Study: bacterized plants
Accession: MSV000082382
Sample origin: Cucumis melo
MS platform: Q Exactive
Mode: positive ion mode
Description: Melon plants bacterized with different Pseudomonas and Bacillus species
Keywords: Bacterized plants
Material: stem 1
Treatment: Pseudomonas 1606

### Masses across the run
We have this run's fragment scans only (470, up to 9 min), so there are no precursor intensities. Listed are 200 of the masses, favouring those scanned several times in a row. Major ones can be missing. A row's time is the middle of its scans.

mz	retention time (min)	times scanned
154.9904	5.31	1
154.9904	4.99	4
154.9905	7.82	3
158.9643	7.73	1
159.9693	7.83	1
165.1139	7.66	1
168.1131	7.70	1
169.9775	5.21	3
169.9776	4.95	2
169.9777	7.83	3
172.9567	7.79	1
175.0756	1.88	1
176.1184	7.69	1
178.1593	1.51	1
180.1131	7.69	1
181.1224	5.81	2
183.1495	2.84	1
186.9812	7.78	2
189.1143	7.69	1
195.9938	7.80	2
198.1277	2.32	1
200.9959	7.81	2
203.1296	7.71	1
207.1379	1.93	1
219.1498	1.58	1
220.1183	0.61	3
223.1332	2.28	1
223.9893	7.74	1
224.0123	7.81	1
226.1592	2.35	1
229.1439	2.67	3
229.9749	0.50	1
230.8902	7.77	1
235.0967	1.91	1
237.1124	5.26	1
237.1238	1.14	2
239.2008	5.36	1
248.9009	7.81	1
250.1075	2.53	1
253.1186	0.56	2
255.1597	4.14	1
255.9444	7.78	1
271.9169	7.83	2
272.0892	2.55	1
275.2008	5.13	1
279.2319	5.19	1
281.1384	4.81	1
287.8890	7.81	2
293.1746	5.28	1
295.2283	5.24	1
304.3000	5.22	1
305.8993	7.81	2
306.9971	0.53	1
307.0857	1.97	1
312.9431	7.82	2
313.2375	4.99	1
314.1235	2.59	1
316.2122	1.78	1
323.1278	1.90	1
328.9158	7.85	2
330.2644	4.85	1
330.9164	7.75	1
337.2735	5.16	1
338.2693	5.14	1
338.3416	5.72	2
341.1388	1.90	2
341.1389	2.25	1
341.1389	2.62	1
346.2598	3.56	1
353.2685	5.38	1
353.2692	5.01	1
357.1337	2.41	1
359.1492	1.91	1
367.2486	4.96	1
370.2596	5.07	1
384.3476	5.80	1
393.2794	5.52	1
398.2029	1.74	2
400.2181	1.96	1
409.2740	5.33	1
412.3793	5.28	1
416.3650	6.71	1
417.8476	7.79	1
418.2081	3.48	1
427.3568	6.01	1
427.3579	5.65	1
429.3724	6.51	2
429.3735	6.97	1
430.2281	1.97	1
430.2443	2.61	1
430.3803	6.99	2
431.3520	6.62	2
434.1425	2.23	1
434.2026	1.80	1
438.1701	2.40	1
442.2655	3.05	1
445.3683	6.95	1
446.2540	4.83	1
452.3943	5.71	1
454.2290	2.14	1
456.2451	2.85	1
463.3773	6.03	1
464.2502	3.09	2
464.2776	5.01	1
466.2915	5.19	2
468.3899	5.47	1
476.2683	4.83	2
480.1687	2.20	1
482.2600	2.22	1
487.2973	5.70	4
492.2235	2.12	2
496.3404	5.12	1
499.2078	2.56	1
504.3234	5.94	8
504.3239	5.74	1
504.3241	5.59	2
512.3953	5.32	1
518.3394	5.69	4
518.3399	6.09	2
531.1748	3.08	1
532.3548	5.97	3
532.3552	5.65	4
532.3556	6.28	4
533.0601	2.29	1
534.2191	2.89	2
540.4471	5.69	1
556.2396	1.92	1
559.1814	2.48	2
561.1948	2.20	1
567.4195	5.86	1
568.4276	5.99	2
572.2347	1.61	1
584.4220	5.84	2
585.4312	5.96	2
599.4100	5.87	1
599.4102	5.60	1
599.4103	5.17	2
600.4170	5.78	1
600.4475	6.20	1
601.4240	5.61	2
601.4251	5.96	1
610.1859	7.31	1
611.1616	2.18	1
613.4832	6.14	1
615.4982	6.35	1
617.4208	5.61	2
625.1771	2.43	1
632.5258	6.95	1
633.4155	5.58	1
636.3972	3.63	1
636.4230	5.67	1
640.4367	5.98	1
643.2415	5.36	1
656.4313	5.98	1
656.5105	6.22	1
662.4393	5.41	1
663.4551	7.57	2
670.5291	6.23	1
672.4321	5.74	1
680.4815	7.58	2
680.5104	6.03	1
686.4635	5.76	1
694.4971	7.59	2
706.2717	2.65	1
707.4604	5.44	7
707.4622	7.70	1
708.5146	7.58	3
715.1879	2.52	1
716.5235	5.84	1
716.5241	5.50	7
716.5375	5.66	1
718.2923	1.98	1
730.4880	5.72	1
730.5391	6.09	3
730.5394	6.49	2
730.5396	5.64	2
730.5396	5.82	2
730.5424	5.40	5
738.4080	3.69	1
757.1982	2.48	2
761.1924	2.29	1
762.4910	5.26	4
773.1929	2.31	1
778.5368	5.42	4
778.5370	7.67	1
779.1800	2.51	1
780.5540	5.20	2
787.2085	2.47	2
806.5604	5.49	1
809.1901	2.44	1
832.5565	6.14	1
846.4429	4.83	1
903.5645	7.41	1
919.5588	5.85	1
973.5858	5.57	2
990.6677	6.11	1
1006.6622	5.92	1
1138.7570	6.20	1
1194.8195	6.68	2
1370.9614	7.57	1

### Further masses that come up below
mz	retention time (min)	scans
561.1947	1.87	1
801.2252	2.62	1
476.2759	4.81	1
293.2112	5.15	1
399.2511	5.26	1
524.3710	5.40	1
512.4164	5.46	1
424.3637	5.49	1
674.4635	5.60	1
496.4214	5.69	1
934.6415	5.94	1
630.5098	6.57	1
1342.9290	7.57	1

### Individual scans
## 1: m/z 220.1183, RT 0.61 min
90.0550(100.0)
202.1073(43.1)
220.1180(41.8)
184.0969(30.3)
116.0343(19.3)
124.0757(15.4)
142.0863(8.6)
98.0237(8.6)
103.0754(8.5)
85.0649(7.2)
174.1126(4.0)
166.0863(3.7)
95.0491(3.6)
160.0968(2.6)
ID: C9H17NO5, seen as [M+H]+. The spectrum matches pantothenic acid, CC(C)(CO)C(O)C(=O)NCCC(=O)O (MSI level 2). Class: Organic oxygen compounds / Organooxygen compounds.
Fragment ions: 85.0649 = C5H9O+; 90.0550 = C3H8NO2+; 95.0491 = C6H7O+; 98.0237 = C4H4NO2+; 103.0754 = C5H11O2+; 116.0343 = C4H6NO3+; 124.0757 = C7H10NO+; 142.0863 = C7H12NO2+; 160.0968 = C7H14NO3+; 166.0863 = C9H12NO2+; 174.1126 = C8H16NO3+; 184.0969 = C9H14NO3+; 202.1073 = C9H16NO4+; 220.1180 = C9H18NO5+ precursor

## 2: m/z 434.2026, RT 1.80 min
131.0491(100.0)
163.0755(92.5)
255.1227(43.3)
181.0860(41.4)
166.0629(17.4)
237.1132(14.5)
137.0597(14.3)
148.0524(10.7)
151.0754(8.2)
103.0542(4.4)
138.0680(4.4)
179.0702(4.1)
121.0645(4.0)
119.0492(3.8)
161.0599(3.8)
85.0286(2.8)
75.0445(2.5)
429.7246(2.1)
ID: [M+NH4]+ of C19H28O10; a weak lead is COc1cc(C=CCO)ccc1OC(CO)COC1OC(CO)C(O)C(O)C1O or something close to it. Confidence 0.52.
Structure candidates for C19H28O10 [M+NH4]+, most likely first: COc1cc(C=CCO)ccc1OC(CO)COC1OC(CO)C(O)C(O)C1O, p=0.28; COc1cc(C=CCOC(CO)COC2OC(CO)C(O)C(O)C2O)ccc1O, p=0.13; other, p=0.59
Fragment ions: 103.0542 = C8H7+; 121.0645 = C8H9O+; 131.0491 = C9H7O+; 137.0597 = C8H9O2+; 148.0524 = C9H8O2+•; 151.0754 = C9H11O2+; 163.0755 = C10H11O2+; 166.0629 = C9H10O3+•; 179.0702 = C10H11O3+; 181.0860 = C10H13O3+; 237.1132 = C13H17O4+; 255.1227 = C13H19O5+

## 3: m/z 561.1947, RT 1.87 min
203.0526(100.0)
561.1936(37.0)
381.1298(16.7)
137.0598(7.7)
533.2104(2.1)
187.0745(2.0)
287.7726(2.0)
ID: Likely Tanegoside (Not validated), COc1cc(C2OCC(C(OC3OC(CO)C(O)C(O)C3O)c3ccc(O)c(OC)c3)C2CO)ccc1O or a close isomer (C26H34O12, [M+Na]+). Confidence 0.86. Likely class: Lignan glycosides.
Structure candidates for C26H34O12 [M+Na]+, most likely first: Tanegoside (Not validated), COc1cc(C2OCC(C(OC3OC(CO)C(O)C(O)C3O)c3ccc(O)c(OC)c3)C2CO)ccc1O, p=0.18; other, p=0.82
Fragment ions: 137.0598 = C8H9O2+; 203.0526 = C6H12NaO6+; 381.1298 = C20H22NaO6+; 561.1936 = C26H34NaO12+ precursor

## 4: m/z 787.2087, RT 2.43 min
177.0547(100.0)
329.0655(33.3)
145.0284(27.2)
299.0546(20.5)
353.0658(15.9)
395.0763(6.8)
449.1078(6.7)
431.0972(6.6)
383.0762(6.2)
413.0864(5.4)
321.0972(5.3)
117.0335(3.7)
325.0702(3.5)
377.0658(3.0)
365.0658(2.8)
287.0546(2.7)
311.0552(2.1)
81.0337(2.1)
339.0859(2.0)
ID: [M+H]+ of C37H38O19: COc1cc(C=CC(=O)OCC2OC(OC3C(c4c(O)cc5oc(-c6ccc(O)c(O)c6)cc(=O)c5c4O)OC(CO)C(O)C3O)C(O)C(O)C2O)ccc1O, or an isomer much like it. Confidence 0.99. Likely class: Flavonoids.
Structure candidates for C37H38O19 [M+H]+, most likely first: COc1cc(C=CC(=O)OCC2OC(OC3C(c4c(O)cc5oc(-c6ccc(O)c(O)c6)cc(=O)c5c4O)OC(CO)C(O)C3O)C(O)C(O)C2O)ccc1O, p=0.19; 7-O-(6-feruoylglucosyl)isoorientin, COc1cc(C=CC(=O)OCC2OC(Oc3cc4oc(-c5ccc(O)c(O)c5)cc(=O)c4c(O)c3C3OC(CO)C(O)C(O)C3O)C(O)C(O)C2O)ccc1O, p=0.08; other, p=0.73
Fragment ions: 145.0284 = C9H5O2+; 177.0547 = C10H9O3+; 299.0546 = C16H11O6+; 321.0972 = C16H17O7+; 329.0655 = C17H13O7+; 353.0658 = C19H13O7+; 383.0762 = C20H15O8+; 395.0763 = C21H15O8+; 413.0864 = C21H17O9+; 431.0972 = C21H19O10+; 449.1078 = C21H21O11+

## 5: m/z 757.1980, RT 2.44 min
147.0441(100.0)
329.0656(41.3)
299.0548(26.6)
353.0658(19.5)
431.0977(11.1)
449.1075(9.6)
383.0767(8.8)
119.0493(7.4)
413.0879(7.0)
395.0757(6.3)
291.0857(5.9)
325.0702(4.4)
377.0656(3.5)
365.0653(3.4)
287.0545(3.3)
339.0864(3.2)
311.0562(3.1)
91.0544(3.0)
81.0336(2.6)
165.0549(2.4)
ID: [M+H]+ of C36H36O18: Isoorientin 2''-[p-coumaroyl-(->6)-glucoside], O=C(C=Cc1ccc(O)cc1)OCC1OC(OC2C(c3c(O)cc4oc(-c5ccc(O)c(O)c5)cc(=O)c4c3O)OC(CO)C(O)C2O)C(O)C(O)C1O, or an isomer much like it. Confidence 0.99.
Structure candidates for C36H36O18 [M+H]+, most likely first: Isoorientin 2''-[p-coumaroyl-(->6)-glucoside], O=C(C=Cc1ccc(O)cc1)OCC1OC(OC2C(c3c(O)cc4oc(-c5ccc(O)c(O)c5)cc(=O)c4c3O)OC(CO)C(O)C2O)C(O)C(O)C1O, p=0.10; O=C(C=Cc1ccc(O)cc1)OCC1OC(Oc2cc3oc(-c4ccc(O)c(O)c4)cc(=O)c3c(O)c2C2OC(CO)C(O)C(O)C2O)C(O)C(O)C1O (in silico), p=0.07; other, p=0.83
Fragment ions: 119.0493 = C8H7O+; 147.0441 = C9H7O2+; 291.0857 = C15H15O6+; 299.0548 = C16H11O6+; 325.0702 = C18H13O6+; 329.0656 = C17H13O7+; 353.0658 = C19H13O7+; 383.0767 = C20H15O8+; 395.0757 = C21H15O8+; 413.0879 = C21H17O9+; 431.0977 = C21H19O10+; 449.1075 = C21H21O11+

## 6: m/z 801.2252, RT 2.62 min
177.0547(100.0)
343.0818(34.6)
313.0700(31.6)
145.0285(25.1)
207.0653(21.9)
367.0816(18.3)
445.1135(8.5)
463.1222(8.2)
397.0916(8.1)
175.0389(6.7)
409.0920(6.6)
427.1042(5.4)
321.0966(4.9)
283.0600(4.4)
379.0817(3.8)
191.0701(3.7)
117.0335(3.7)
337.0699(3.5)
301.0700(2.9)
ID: [M+H]+ of C38H40O19; a weak lead is 6'''-O-Sinapoylsaponarin, COc1cc(C=CC(=O)OCC2OC(Oc3cc4oc(-c5ccc(O)cc5)cc(=O)c4c(O)c3C3OC(CO)C(O)C(O)C3O)C(O)C(O)C2O)cc(OC)c1O or something close to it. Confidence 0.52. Likely class: Flavonoids.
Structure candidates for C38H40O19 [M+H]+, most likely first: 6'''-O-Sinapoylsaponarin, COc1cc(C=CC(=O)OCC2OC(Oc3cc4oc(-c5ccc(O)cc5)cc(=O)c4c(O)c3C3OC(CO)C(O)C(O)C3O)C(O)C(O)C2O)cc(OC)c1O, p=0.14; 2''-O-(6-sinapoylglucosyl)isovitexin, COc1cc(C=CC(=O)OCC2OC(OC3C(c4c(O)cc5oc(-c6ccc(O)cc6)cc(=O)c5c4O)OC(CO)C(O)C3O)C(O)C(O)C2O)cc(OC)c1O, p=0.09; other, p=0.77
Fragment ions: 145.0285 = C9H5O2+; 175.0389 = C10H7O3+; 177.0547 = C10H9O3+; 207.0653 = C11H11O4+; 283.0600 = C16H11O5+; 313.0700 = C17H13O6+; 321.0966 = C16H17O7+; 343.0818 = C18H15O7+; 367.0816 = C20H15O7+; 397.0916 = C21H17O8+; 409.0920 = C22H17O8+; 427.1042 = C22H19O9+; 445.1135 = C22H21O10+; 463.1222 = C22H23O11+

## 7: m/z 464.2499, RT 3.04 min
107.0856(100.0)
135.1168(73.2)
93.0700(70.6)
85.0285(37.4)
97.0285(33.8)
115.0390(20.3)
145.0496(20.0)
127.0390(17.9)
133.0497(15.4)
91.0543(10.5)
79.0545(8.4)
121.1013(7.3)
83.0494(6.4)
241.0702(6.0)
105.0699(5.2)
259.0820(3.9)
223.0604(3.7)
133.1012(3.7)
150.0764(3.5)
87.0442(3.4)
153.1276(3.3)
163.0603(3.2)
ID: [M+NH4]+ of C21H34O10; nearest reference CC1(C)C2CC=C(COC3OC(COC4OCC(O)(CO)C4O)C(O)C(O)C3O)C1C2, or a close isomer. Could also be [(1S,5R)-6,6-Dimethylbicyclo[3.1.1]hept-2-en-2-yl]methyl 6-O-alpha-L-arabinopyranosyl-beta-D-glucopyranoside (CC1(C)C2CC=C(COC3OC(COC4OCC(O)C(O)C4O)C(O)C(O)C3O)C1C2).
Fragment ions: 79.0545 = C6H7+; 85.0285 = C4H5O2+; 87.0442 = C4H7O2+; 91.0543 = C7H7+; 93.0700 = C7H9+; 97.0285 = C5H5O2+; 105.0699 = C8H9+; 107.0856 = C8H11+; 115.0390 = C5H7O3+; 127.0390 = C6H7O3+; 133.0497 = C5H9O4+; 135.1168 = C10H15+; 145.0496 = C6H9O4+; 150.0764 = C5H12NO4+; 153.1276 = C10H17O+; 163.0603 = C6H11O5+; 241.0702 = C11H13O6+; 259.0820 = C11H15O7+

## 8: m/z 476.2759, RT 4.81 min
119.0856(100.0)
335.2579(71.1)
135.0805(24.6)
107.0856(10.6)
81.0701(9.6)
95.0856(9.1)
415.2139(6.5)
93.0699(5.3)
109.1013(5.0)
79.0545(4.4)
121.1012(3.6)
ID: LPE 18:3, C23H42NO7P, [M+H]+; lysophosphatidylethanolamine by its class-specific fragments. The chain is known only by its carbons and double bonds.
Fragment ions: 79.0545 = C6H7+; 81.0701 = C6H9+; 93.0699 = C7H9+; 95.0856 = C7H11+; 107.0856 = C8H11+; 109.1013 = C8H13+; 119.0856 = C9H11+; 135.0805 = C9H11O+; 335.2579 = C21H35O3+

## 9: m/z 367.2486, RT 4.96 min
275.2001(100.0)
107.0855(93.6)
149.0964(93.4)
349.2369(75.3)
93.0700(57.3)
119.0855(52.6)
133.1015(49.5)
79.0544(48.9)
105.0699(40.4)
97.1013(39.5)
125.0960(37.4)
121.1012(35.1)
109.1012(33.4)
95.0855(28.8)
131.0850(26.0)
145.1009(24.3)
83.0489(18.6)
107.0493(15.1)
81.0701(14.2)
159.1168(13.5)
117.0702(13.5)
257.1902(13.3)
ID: Tentatively the lipid MG 18:4;O (C21H34O5, [M+H]+). Confidence 0.71.
Fragment ions: 79.0544 = C6H7+; 81.0701 = C6H9+; 83.0489 = C5H7O+; 93.0700 = C7H9+; 95.0855 = C7H11+; 97.1013 = C7H13+; 105.0699 = C8H9+; 107.0493 = C7H7O+; 107.0855 = C8H11+; 109.1012 = C8H13+; 117.0702 = C9H9+; 119.0855 = C9H11+; 121.1012 = C9H13+; 125.0960 = C8H13O+; 131.0850 = C10H11+; 133.1015 = C10H13+; 145.1009 = C11H13+; 149.0964 = C10H13O+; 159.1168 = C12H15+; 257.1902 = C18H25O+; 275.2001 = C18H27O2+; 349.2369 = C21H33O4+

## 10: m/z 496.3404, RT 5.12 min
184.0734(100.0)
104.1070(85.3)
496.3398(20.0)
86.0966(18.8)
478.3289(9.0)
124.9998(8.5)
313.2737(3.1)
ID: LPC 16:0, C24H50NO7P, [M+H]+; lysophosphatidylcholine by its class-specific fragments.
Fragment ions: 86.0966 = C5H12N+; 104.1070 = C5H14NO+; 124.9998 = C2H6O4P+; 184.0734 = C5H15NO4P+; 478.3289 = C24H49NO6P+; 496.3398 = C24H51NO7P+ precursor

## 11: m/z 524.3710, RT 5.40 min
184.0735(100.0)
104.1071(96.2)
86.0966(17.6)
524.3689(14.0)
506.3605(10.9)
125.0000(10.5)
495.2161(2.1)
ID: LPC 18:0, C26H54NO7P, [M+H]+; lysophosphatidylcholine by its class-specific fragments.
Fragment ions: 86.0966 = C5H12N+; 104.1071 = C5H14NO+; 125.0000 = C2H6O4P+; 184.0735 = C5H15NO4P+; 506.3605 = C26H53NO6P+; 524.3689 = C26H55NO7P+ precursor

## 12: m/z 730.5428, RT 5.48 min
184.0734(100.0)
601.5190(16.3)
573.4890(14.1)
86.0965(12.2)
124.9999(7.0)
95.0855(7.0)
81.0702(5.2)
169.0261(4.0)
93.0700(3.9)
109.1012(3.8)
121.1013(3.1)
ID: Lipid: PC 32:2 (C40H76NO8P, [M+H]+).
Fragment ions: 81.0702 = C6H9+; 86.0965 = C5H12N+; 95.0855 = C7H11+; 124.9999 = C2H6O4P+; 169.0261 = C4H10O5P+; 184.0734 = C5H15NO4P+; 573.4890 = C37H65O4+; 601.5190 = C39H69O4+

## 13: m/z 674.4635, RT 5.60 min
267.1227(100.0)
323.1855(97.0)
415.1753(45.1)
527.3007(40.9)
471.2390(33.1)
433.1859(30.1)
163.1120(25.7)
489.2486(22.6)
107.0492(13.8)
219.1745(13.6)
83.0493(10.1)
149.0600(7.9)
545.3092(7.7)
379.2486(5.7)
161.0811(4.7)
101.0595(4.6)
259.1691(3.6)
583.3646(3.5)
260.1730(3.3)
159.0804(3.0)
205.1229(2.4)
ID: [M+NH4]+ of C39H60O8, probably CC(C)(C)c1cc(CCC(=O)OCC(CO)(CO)COC(=O)CCc2cc(C(C)(C)C)c(O)c(C(C)(C)C)c2)cc(C(C)(C)C)c1O. Confidence 0.77. Likely class: Benzene and substituted derivatives.
Structure candidates for C39H60O8 [M+NH4]+, most likely first: CC(C)(C)c1cc(CCC(=O)OCC(CO)(CO)COC(=O)CCc2cc(C(C)(C)C)c(O)c(C(C)(C)C)c2)cc(C(C)(C)C)c1O, p=0.77; other, p=0.23
Fragment ions: 83.0493 = C5H7O+; 101.0595 = C5H9O2+; 107.0492 = C7H7O+ hydroxybenzyl; 149.0600 = C9H9O2+; 161.0811 = C7H13O4+; 163.1120 = C11H15O+; 219.1745 = C15H23O+; 267.1227 = C14H19O5+; 323.1855 = C18H27O5+; 379.2486 = C22H35O5+; 433.1859 = C23H29O8+; 489.2486 = C27H37O8+; 545.3092 = C31H45O8+

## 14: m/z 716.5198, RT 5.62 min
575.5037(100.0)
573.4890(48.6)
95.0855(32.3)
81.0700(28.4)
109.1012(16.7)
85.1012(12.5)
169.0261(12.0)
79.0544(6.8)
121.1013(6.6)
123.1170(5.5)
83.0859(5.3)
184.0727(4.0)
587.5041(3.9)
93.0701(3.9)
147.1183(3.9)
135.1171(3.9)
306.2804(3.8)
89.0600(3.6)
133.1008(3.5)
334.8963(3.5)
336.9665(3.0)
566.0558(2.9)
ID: Lipid: PE 34:2 (C39H74NO8P, [M+H]+). Sum composition; the individual chains are not resolved.
Fragment ions: 79.0544 = C6H7+; 81.0700 = C6H9+; 83.0859 = C6H11+; 85.1012 = C6H13+; 95.0855 = C7H11+; 109.1012 = C8H13+; 121.1013 = C9H13+; 123.1170 = C9H15+; 169.0261 = C4H10O5P+; 573.4890 = C37H65O4+; 575.5037 = C37H67O4+

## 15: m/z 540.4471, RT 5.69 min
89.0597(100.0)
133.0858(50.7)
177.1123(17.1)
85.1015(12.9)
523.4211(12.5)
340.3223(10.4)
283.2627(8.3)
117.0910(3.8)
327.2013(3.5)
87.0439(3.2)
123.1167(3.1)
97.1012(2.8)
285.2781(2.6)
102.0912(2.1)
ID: [M+NH4]+ of C28H58O8; a weak lead is CCCCCCCCCCCCCCOCCOCCOCCOCCOCCOCCOCCO or something close to it. Confidence 0.54.
Fragment ions: 85.1015 = C6H13+; 283.2627 = C18H35O2+; 523.4211 = C28H59O8+

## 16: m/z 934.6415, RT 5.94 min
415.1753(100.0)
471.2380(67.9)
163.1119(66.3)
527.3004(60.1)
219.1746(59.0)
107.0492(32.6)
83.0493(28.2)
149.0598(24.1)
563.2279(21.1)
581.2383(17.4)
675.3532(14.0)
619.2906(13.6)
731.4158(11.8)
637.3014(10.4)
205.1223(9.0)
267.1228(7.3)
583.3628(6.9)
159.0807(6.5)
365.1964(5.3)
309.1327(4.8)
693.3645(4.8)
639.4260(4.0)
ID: [M+NH4]+ of C56H84O10, probably CC(C)(C)c1cc(CCC(=O)OCC(CO)(COC(=O)CCc2cc(C(C)(C)C)c(O)c(C(C)(C)C)c2)COC(=O)CCc2cc(C(C)(C)C)c(O)c(C(C)(C)C)c2)cc(C(C)(C)C)c1O. Confidence 0.75. Likely class: Benzene and substituted derivatives.
Structure candidates for C56H84O10 [M+NH4]+, most likely first: CC(C)(C)c1cc(CCC(=O)OCC(CO)(COC(=O)CCc2cc(C(C)(C)C)c(O)c(C(C)(C)C)c2)COC(=O)CCc2cc(C(C)(C)C)c(O)c(C(C)(C)C)c2)cc(C(C)(C)C)c1O, p=0.75; other, p=0.25
Fragment ions: 83.0493 = C5H7O+; 107.0492 = C7H7O+ hydroxybenzyl; 149.0598 = C9H9O2+; 159.0807 = C11H11O+; 163.1119 = C11H15O+; 205.1223 = C13H17O2+; 219.1746 = C15H23O+; 267.1228 = C14H19O5+; 309.1327 = C16H21O6+; 365.1964 = C20H29O6+; 415.1753 = C23H27O7+; 471.2380 = C27H35O7+; 527.3004 = C31H43O7+; 581.2383 = C32H37O10+; 583.3628 = C35H51O7+; 637.3014 = C36H45O10+; 693.3645 = C40H53O10+

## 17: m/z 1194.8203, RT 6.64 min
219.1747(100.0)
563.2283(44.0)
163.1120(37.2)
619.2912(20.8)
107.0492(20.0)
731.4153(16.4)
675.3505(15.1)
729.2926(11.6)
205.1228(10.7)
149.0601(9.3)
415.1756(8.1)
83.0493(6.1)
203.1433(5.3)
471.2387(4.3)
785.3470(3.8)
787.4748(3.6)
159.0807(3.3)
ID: [M+NH4]+ of C73H108O12, probably Antioxidant 1010, CC(C)(C)c1cc(CCC(=O)OCC(COC(=O)CCc2cc(C(C)(C)C)c(O)c(C(C)(C)C)c2)(COC(=O)CCc2cc(C(C)(C)C)c(O)c(C(C)(C)C)c2)COC(=O)CCc2cc(C(C)(C)C)c(O)c(C(C)(C)C)c2)cc(C(C)(C)C)c1O. Confidence 0.85.
Structure candidates for C73H108O12 [M+NH4]+, most likely first: Antioxidant 1010, CC(C)(C)c1cc(CCC(=O)OCC(COC(=O)CCc2cc(C(C)(C)C)c(O)c(C(C)(C)C)c2)(COC(=O)CCc2cc(C(C)(C)C)c(O)c(C(C)(C)C)c2)COC(=O)CCc2cc(C(C)(C)C)c(O)c(C(C)(C)C)c2)cc(C(C)(C)C)c1O, p=0.85; other, p=0.15
Fragment ions: 83.0493 = C5H7O+; 107.0492 = C7H7O+ hydroxybenzyl; 149.0601 = C9H9O2+; 163.1120 = C11H15O+; 203.1433 = C14H19O+; 205.1228 = C13H17O2+; 219.1747 = C15H23O+; 415.1756 = C23H27O7+; 471.2387 = C27H35O7+; 675.3505 = C40H51O9+; 729.2926 = C41H45O12+; 731.4153 = C44H59O9+

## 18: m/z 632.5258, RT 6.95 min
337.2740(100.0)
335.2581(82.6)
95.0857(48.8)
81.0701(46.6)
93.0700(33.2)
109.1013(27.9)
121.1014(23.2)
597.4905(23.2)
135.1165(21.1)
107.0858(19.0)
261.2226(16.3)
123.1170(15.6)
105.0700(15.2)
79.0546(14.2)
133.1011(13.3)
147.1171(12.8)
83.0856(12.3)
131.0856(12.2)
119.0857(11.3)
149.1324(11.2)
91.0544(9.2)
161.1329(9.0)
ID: The fragments point to diacylglycerol: DG 18:2_18:3, C39H66O5, [M+NH4]+.
Fragment ions: 79.0546 = C6H7+; 81.0701 = C6H9+; 83.0856 = C6H11+; 91.0544 = C7H7+; 93.0700 = C7H9+; 95.0857 = C7H11+; 105.0700 = C8H9+; 107.0858 = C8H11+; 109.1013 = C8H13+; 119.0857 = C9H11+; 121.1014 = C9H13+; 123.1170 = C9H15+; 131.0856 = C10H11+; 133.1011 = C10H13+; 135.1165 = C10H15+; 147.1171 = C11H15+; 149.1324 = C11H17+; 161.1329 = C12H17+; 335.2581 = C21H35O3+; 337.2740 = C21H37O3+; 597.4905 = C39H65O4+

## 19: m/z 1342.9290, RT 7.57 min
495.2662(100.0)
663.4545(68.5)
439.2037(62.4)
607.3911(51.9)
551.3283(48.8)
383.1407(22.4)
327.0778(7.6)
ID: Tentatively Tris(2,4-di-tert-butylphenyl)phosphate, CC(C)(C)c1ccc(OP(=O)(Oc2ccc(C(C)(C)C)cc2C(C)(C)C)Oc2ccc(C(C)(C)C)cc2C(C)(C)C)c(C(C)(C)C)c1 (C42H63O4P, [2M+NH4]+). Another ion of the same compound would help confirm this. Confidence 0.63.
Fragment ions: 327.0778 = C18H16O4P+; 383.1407 = C22H24O4P+; 439.2037 = C26H32O4P+; 495.2662 = C30H40O4P+

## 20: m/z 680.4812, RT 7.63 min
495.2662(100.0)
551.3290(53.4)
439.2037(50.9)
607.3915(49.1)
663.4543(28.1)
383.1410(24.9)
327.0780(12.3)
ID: Comes out with scan 19, and together they fit one molecule, C42H63O4P, as [2M+NH4]+ there and [M+NH4]+ here. [M+NH4]+ of C42H63O4P, probably Tris(2,4-di-tert-butylphenyl)phosphate, CC(C)(C)c1ccc(OP(=O)(Oc2ccc(C(C)(C)C)cc2C(C)(C)C)Oc2ccc(C(C)(C)C)cc2C(C)(C)C)c(C(C)(C)C)c1. Confidence 0.84. Likely class: Organic phosphoric acids and derivatives.
Structure candidates for C42H63O4P [M+NH4]+, most likely first: Tris(2,4-di-tert-butylphenyl)phosphate, CC(C)(C)c1ccc(OP(=O)(Oc2ccc(C(C)(C)C)cc2C(C)(C)C)Oc2ccc(C(C)(C)C)cc2C(C)(C)C)c(C(C)(C)C)c1, p=0.84; other, p=0.16
Fragment ions: 327.0780 = C18H16O4P+; 383.1410 = C22H24O4P+; 439.2037 = C26H32O4P+; 495.2662 = C30H40O4P+; 551.3290 = C34H48O4P+; 607.3915 = C38H56O4P+; 663.4543 = C42H64O4P+

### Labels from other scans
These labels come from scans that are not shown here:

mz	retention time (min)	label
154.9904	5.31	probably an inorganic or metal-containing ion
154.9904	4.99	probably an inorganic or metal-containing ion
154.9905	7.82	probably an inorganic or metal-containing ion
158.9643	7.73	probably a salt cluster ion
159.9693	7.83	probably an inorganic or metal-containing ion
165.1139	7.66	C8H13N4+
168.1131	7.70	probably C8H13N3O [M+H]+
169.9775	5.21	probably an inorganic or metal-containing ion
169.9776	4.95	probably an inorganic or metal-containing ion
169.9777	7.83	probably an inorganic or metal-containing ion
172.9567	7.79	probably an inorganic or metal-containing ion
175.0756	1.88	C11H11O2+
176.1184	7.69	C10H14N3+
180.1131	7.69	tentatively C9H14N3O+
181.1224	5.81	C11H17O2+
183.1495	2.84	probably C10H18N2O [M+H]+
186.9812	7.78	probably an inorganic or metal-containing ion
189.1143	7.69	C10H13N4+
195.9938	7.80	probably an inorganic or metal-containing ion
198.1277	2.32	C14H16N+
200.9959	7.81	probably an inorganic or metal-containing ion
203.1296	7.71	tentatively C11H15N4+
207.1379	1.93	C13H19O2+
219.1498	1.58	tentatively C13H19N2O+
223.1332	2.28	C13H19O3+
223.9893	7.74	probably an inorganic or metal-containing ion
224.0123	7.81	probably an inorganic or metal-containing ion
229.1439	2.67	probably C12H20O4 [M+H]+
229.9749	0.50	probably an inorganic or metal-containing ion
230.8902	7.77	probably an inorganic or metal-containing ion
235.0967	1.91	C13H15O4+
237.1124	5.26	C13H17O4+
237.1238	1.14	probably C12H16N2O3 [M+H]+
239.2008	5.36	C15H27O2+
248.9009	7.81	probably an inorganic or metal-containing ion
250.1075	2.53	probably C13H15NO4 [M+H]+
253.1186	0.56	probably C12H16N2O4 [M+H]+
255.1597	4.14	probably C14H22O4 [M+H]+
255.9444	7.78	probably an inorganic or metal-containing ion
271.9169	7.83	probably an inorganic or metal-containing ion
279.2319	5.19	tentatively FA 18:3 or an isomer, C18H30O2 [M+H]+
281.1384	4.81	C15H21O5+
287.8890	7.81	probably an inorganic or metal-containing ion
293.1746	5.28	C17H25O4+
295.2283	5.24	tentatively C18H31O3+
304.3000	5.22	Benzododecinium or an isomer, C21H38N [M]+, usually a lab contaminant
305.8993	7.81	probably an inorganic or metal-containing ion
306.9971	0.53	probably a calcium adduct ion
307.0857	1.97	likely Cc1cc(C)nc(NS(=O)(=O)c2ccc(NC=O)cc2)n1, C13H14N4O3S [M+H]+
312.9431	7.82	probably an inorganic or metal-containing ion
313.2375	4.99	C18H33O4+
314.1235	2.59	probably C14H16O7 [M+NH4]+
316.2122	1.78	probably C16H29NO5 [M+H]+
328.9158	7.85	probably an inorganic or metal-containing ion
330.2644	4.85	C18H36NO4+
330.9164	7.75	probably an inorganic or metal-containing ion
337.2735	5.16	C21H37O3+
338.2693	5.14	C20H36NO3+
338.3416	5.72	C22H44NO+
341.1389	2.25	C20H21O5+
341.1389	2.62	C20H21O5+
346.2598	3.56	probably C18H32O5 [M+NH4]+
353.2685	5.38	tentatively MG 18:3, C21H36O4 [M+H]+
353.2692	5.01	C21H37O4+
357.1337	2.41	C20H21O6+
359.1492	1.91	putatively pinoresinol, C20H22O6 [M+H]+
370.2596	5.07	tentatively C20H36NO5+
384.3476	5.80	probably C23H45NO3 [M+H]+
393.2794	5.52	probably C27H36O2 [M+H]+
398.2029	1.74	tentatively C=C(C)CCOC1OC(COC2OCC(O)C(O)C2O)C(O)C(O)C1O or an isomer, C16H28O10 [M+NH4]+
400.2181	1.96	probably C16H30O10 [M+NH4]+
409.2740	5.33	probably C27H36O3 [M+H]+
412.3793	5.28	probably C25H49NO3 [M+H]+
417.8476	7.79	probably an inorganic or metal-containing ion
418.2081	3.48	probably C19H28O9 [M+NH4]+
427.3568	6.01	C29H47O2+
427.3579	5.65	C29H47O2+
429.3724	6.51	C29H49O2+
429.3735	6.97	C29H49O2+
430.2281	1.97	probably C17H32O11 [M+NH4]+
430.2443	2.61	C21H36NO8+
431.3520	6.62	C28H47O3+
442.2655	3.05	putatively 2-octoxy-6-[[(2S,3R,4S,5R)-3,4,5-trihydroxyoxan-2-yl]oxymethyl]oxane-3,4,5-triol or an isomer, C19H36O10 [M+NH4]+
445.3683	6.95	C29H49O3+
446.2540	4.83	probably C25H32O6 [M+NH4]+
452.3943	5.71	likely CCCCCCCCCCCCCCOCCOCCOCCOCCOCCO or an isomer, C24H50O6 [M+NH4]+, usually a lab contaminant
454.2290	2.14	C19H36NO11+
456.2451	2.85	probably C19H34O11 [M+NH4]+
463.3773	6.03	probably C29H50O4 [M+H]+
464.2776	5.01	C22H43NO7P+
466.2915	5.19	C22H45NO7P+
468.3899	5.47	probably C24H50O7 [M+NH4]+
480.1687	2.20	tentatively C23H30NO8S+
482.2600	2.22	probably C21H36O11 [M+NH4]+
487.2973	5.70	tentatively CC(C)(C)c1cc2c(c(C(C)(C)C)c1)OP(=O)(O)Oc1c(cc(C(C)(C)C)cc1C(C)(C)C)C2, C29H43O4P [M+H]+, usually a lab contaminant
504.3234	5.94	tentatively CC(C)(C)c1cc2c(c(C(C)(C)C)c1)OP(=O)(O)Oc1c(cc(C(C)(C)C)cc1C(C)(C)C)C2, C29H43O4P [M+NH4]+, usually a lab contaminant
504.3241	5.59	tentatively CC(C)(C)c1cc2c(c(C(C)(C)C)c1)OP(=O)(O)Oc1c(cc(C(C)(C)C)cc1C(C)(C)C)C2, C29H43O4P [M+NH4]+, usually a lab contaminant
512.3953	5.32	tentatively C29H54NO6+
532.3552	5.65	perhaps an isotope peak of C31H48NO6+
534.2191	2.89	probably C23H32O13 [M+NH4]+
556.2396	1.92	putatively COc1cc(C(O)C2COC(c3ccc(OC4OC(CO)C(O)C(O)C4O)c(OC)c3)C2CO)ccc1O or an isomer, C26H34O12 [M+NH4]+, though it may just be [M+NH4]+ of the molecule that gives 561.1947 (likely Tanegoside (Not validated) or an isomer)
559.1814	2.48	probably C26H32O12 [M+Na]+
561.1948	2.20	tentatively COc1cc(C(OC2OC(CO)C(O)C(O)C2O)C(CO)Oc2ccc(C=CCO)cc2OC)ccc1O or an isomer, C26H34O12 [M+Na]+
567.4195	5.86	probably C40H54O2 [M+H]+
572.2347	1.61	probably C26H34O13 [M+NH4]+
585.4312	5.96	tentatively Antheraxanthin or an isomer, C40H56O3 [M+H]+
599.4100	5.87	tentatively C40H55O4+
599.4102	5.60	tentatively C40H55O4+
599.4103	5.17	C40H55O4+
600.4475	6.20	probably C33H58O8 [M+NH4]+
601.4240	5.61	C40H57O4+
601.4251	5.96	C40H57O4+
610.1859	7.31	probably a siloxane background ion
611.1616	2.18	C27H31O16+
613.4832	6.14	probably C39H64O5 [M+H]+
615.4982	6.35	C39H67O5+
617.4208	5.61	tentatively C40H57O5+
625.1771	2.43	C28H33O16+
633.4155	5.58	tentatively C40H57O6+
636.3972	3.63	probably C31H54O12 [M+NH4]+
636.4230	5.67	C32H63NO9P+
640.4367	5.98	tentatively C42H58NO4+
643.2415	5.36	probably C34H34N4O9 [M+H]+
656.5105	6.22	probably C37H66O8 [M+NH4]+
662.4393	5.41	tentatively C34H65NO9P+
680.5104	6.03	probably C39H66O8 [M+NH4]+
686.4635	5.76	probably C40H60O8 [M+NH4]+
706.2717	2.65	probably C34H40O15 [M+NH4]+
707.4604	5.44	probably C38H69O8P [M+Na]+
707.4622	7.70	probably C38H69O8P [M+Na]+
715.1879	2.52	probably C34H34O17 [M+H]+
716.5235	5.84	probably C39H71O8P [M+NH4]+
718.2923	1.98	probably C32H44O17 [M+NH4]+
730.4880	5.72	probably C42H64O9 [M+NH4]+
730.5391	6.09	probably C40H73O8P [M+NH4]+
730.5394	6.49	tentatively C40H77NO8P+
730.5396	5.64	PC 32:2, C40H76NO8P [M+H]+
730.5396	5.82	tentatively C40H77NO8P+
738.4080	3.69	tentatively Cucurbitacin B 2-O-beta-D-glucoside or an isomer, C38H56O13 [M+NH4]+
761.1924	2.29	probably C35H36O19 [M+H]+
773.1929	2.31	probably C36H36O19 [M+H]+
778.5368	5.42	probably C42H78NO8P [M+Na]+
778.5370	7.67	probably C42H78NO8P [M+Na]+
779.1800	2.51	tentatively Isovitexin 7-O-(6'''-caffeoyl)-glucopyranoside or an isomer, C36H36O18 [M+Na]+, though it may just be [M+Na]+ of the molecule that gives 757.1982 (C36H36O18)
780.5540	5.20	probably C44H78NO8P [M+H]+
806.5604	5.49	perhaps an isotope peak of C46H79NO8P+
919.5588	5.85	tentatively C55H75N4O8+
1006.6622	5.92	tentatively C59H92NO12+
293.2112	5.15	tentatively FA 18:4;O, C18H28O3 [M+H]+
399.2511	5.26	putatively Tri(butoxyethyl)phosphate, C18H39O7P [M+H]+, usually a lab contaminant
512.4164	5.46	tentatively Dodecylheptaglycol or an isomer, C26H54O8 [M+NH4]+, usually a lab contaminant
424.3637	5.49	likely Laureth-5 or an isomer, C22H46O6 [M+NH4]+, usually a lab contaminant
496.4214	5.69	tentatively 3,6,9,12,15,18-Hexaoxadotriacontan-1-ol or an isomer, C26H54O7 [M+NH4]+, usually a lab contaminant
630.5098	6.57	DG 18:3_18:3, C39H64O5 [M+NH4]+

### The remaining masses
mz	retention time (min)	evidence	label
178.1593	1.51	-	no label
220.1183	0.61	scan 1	putatively pantothenic acid, C9H17NO5 [M+H]+
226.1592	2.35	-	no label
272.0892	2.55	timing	probably [M+Na]+ of the molecule that gives 250.1075 (C13H15NO4)
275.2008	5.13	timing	probably [M+H-H2O]+ of the molecule that gives 293.2112 (tentatively FA 18:4;O)
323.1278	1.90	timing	probably [M+H-2H2O]+ of the molecule that gives 359.1492 (putatively pinoresinol)
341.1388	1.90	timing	probably [M+H-H2O]+ of the molecule that gives 359.1492 (putatively pinoresinol)
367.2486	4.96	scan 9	tentatively MG 18:4;O, C21H34O5 [M+H]+
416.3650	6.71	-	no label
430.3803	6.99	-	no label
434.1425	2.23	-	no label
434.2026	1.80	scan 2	tentatively COc1cc(C=CCO)ccc1OC(CO)COC1OC(CO)C(O)C(O)C1O or an isomer, C19H28O10 [M+NH4]+
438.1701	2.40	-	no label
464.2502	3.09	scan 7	tentatively CC1(C)C2CC=C(COC3OC(COC4OCC(O)(CO)C4O)C(O)C(O)C3O)C1C2 or an isomer, C21H34O10 [M+NH4]+
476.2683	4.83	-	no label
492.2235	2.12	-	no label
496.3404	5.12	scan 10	LPC 16:0, C24H50NO7P [M+H]+
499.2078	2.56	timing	probably [2M+H]+ of the molecule that gives 250.1075 (C13H15NO4)
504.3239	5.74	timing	probably [M+NH4]+ of the molecule that gives 487.2973 (C29H43O4P), usually a lab contaminant
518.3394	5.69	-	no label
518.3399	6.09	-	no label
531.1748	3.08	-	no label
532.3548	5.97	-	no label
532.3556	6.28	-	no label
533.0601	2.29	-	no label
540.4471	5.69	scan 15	tentatively CCCCCCCCCCCCCCOCCOCCOCCOCCOCCOCCOCCO or an isomer, C28H58O8 [M+NH4]+, usually a lab contaminant
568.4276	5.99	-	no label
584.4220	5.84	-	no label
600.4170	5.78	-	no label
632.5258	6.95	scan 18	DG 18:2_18:3, C39H66O5 [M+NH4]+
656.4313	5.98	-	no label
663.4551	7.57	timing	probably [M+H]+ of the molecule that gives 680.4815 (likely Tris(2,4-di-tert-butylphenyl)phosphate), usually a lab contaminant
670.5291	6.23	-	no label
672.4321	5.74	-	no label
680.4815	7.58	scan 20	likely Tris(2,4-di-tert-butylphenyl)phosphate, C42H63O4P [M+NH4]+, usually a lab contaminant
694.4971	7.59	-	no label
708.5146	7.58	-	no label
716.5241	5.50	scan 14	PE 34:2, C39H74NO8P [M+H]+
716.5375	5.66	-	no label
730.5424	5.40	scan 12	PC 32:2, C40H76NO8P [M+H]+
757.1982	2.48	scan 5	Isoorientin 2''-[p-coumaroyl-(->6)-glucoside] or an isomer, C36H36O18 [M+H]+
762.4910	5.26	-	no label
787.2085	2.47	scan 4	COc1cc(C=CC(=O)OCC2OC(OC3C(c4c(O)cc5oc(-c6ccc(O)c(O)c6)cc(=O)c5c4O)OC(CO)C(O)C3O)C(O)C(O)C2O)ccc1O or an isomer, C37H38O19 [M+H]+
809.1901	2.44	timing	probably [M+Na]+ of the molecule that gives 787.2085 (C37H38O19)
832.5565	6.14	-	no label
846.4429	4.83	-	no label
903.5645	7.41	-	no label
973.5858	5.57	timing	probably [2M+H]+ of the molecule that gives 504.3241 (C29H43O4P), usually a lab contaminant
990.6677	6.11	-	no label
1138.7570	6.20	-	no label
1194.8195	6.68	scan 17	likely Antioxidant 1010, C73H108O12 [M+NH4]+, usually a lab contaminant
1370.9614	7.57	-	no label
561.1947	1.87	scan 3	likely Tanegoside (Not validated) or an isomer, C26H34O12 [M+Na]+
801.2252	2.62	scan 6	tentatively 6'''-O-Sinapoylsaponarin or an isomer, C38H40O19 [M+H]+
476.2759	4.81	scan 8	LPE 18:3, C23H42NO7P [M+H]+
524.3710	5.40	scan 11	LPC 18:0, C26H54NO7P [M+H]+
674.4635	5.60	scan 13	likely CC(C)(C)c1cc(CCC(=O)OCC(CO)(CO)COC(=O)CCc2cc(C(C)(C)C)c(O)c(C(C)(C)C)c2)cc(C(C)(C)C)c1O, C39H60O8 [M+NH4]+, usually a lab contaminant
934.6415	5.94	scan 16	likely CC(C)(C)c1cc(CCC(=O)OCC(CO)(COC(=O)CCc2cc(C(C)(C)C)c(O)c(C(C)(C)C)c2)COC(=O)CCc2cc(C(C)(C)C)c(O)c(C(C)(C)C)c2)cc(C(C)(C)C)c1O, C56H84O10 [M+NH4]+, usually a lab contaminant
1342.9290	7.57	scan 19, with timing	probably [2M+NH4]+ of the molecule that gives 680.4815 (likely Tris(2,4-di-tert-butylphenyl)phosphate), usually a lab contaminant

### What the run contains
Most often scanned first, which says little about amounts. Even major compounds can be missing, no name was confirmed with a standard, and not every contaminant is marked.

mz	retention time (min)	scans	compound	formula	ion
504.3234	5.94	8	tentatively CC(C)(C)c1cc2c(c(C(C)(C)C)c1)OP(=O)(O)Oc1c(cc(C(C)(C)C)cc1C(C)(C)C)C2, usually a lab contaminant	C29H43O4P	[M+NH4]+
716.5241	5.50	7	PE 34:2	C39H74NO8P	[M+H]+
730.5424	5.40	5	PC 32:2	C40H76NO8P	[M+H]+
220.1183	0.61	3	putatively pantothenic acid	C9H17NO5	[M+H]+
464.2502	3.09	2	tentatively CC1(C)C2CC=C(COC3OC(COC4OCC(O)(CO)C4O)C(O)C(O)C3O)C1C2 or an isomer	C21H34O10	[M+NH4]+
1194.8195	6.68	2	likely Antioxidant 1010, usually a lab contaminant	C73H108O12	[M+NH4]+
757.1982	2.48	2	Isoorientin 2''-[p-coumaroyl-(->6)-glucoside] or an isomer	C36H36O18	[M+H]+
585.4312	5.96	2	tentatively Antheraxanthin or an isomer	C40H56O3	[M+H]+
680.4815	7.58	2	likely Tris(2,4-di-tert-butylphenyl)phosphate, usually a lab contaminant	C42H63O4P	[M+NH4]+
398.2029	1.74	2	tentatively C=C(C)CCOC1OC(COC2OCC(O)C(O)C2O)C(O)C(O)C1O or an isomer	C16H28O10	[M+NH4]+
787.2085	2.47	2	COc1cc(C=CC(=O)OCC2OC(OC3C(c4c(O)cc5oc(-c6ccc(O)c(O)c6)cc(=O)c5c4O)OC(CO)C(O)C3O)C(O)C(O)C2O)ccc1O or an isomer	C37H38O19	[M+H]+
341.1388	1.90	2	putatively pinoresinol	C20H22O6	probably [M+H-H2O]+
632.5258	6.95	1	DG 18:2_18:3	C39H66O5	[M+NH4]+
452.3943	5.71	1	likely CCCCCCCCCCCCCCOCCOCCOCCOCCOCCO or an isomer, usually a lab contaminant	C24H50O6	[M+NH4]+
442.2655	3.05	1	putatively 2-octoxy-6-[[(2S,3R,4S,5R)-3,4,5-trihydroxyoxan-2-yl]oxymethyl]oxane-3,4,5-triol or an isomer	C19H36O10	[M+NH4]+
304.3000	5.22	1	Benzododecinium or an isomer, usually a lab contaminant	C21H38N	[M]+
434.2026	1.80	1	tentatively COc1cc(C=CCO)ccc1OC(CO)COC1OC(CO)C(O)C(O)C1O or an isomer	C19H28O10	[M+NH4]+
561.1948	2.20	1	tentatively COc1cc(C(OC2OC(CO)C(O)C(O)C2O)C(CO)Oc2ccc(C=CCO)cc2OC)ccc1O or an isomer	C26H34O12	[M+Na]+
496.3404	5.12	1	LPC 16:0	C24H50NO7P	[M+H]+
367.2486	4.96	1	tentatively MG 18:4;O	C21H34O5	[M+H]+
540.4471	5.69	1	tentatively CCCCCCCCCCCCCCOCCOCCOCCOCCOCCOCCOCCO or an isomer, usually a lab contaminant	C28H58O8	[M+NH4]+
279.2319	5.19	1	tentatively FA 18:3 or an isomer	C18H30O2	[M+H]+
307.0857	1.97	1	likely Cc1cc(C)nc(NS(=O)(=O)c2ccc(NC=O)cc2)n1	C13H14N4O3S	[M+H]+
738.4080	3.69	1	tentatively Cucurbitacin B 2-O-beta-D-glucoside or an isomer	C38H56O13	[M+NH4]+
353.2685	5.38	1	tentatively MG 18:3	C21H36O4	[M+H]+
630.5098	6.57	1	DG 18:3_18:3	C39H64O5	[M+NH4]+
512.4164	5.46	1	tentatively Dodecylheptaglycol or an isomer, usually a lab contaminant	C26H54O8	[M+NH4]+
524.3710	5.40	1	LPC 18:0	C26H54NO7P	[M+H]+
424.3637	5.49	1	likely Laureth-5 or an isomer, usually a lab contaminant	C22H46O6	[M+NH4]+
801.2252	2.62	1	tentatively 6'''-O-Sinapoylsaponarin or an isomer	C38H40O19	[M+H]+
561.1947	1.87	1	likely Tanegoside (Not validated) or an isomer	C26H34O12	[M+Na]+
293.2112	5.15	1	tentatively FA 18:4;O	C18H28O3	[M+H]+
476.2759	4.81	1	LPE 18:3	C23H42NO7P	[M+H]+
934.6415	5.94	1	likely CC(C)(C)c1cc(CCC(=O)OCC(CO)(COC(=O)CCc2cc(C(C)(C)C)c(O)c(C(C)(C)C)c2)COC(=O)CCc2cc(C(C)(C)C)c(O)c(C(C)(C)C)c2)cc(C(C)(C)C)c1O, usually a lab contaminant	C56H84O10	[M+NH4]+
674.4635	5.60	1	likely CC(C)(C)c1cc(CCC(=O)OCC(CO)(CO)COC(=O)CCc2cc(C(C)(C)C)c(O)c(C(C)(C)C)c2)cc(C(C)(C)C)c1O, usually a lab contaminant	C39H60O8	[M+NH4]+
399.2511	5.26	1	putatively Tri(butoxyethyl)phosphate, usually a lab contaminant	C18H39O7P	[M+H]+
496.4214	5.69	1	tentatively 3,6,9,12,15,18-Hexaoxadotriacontan-1-ol or an isomer, usually a lab contaminant	C26H54O7	[M+NH4]+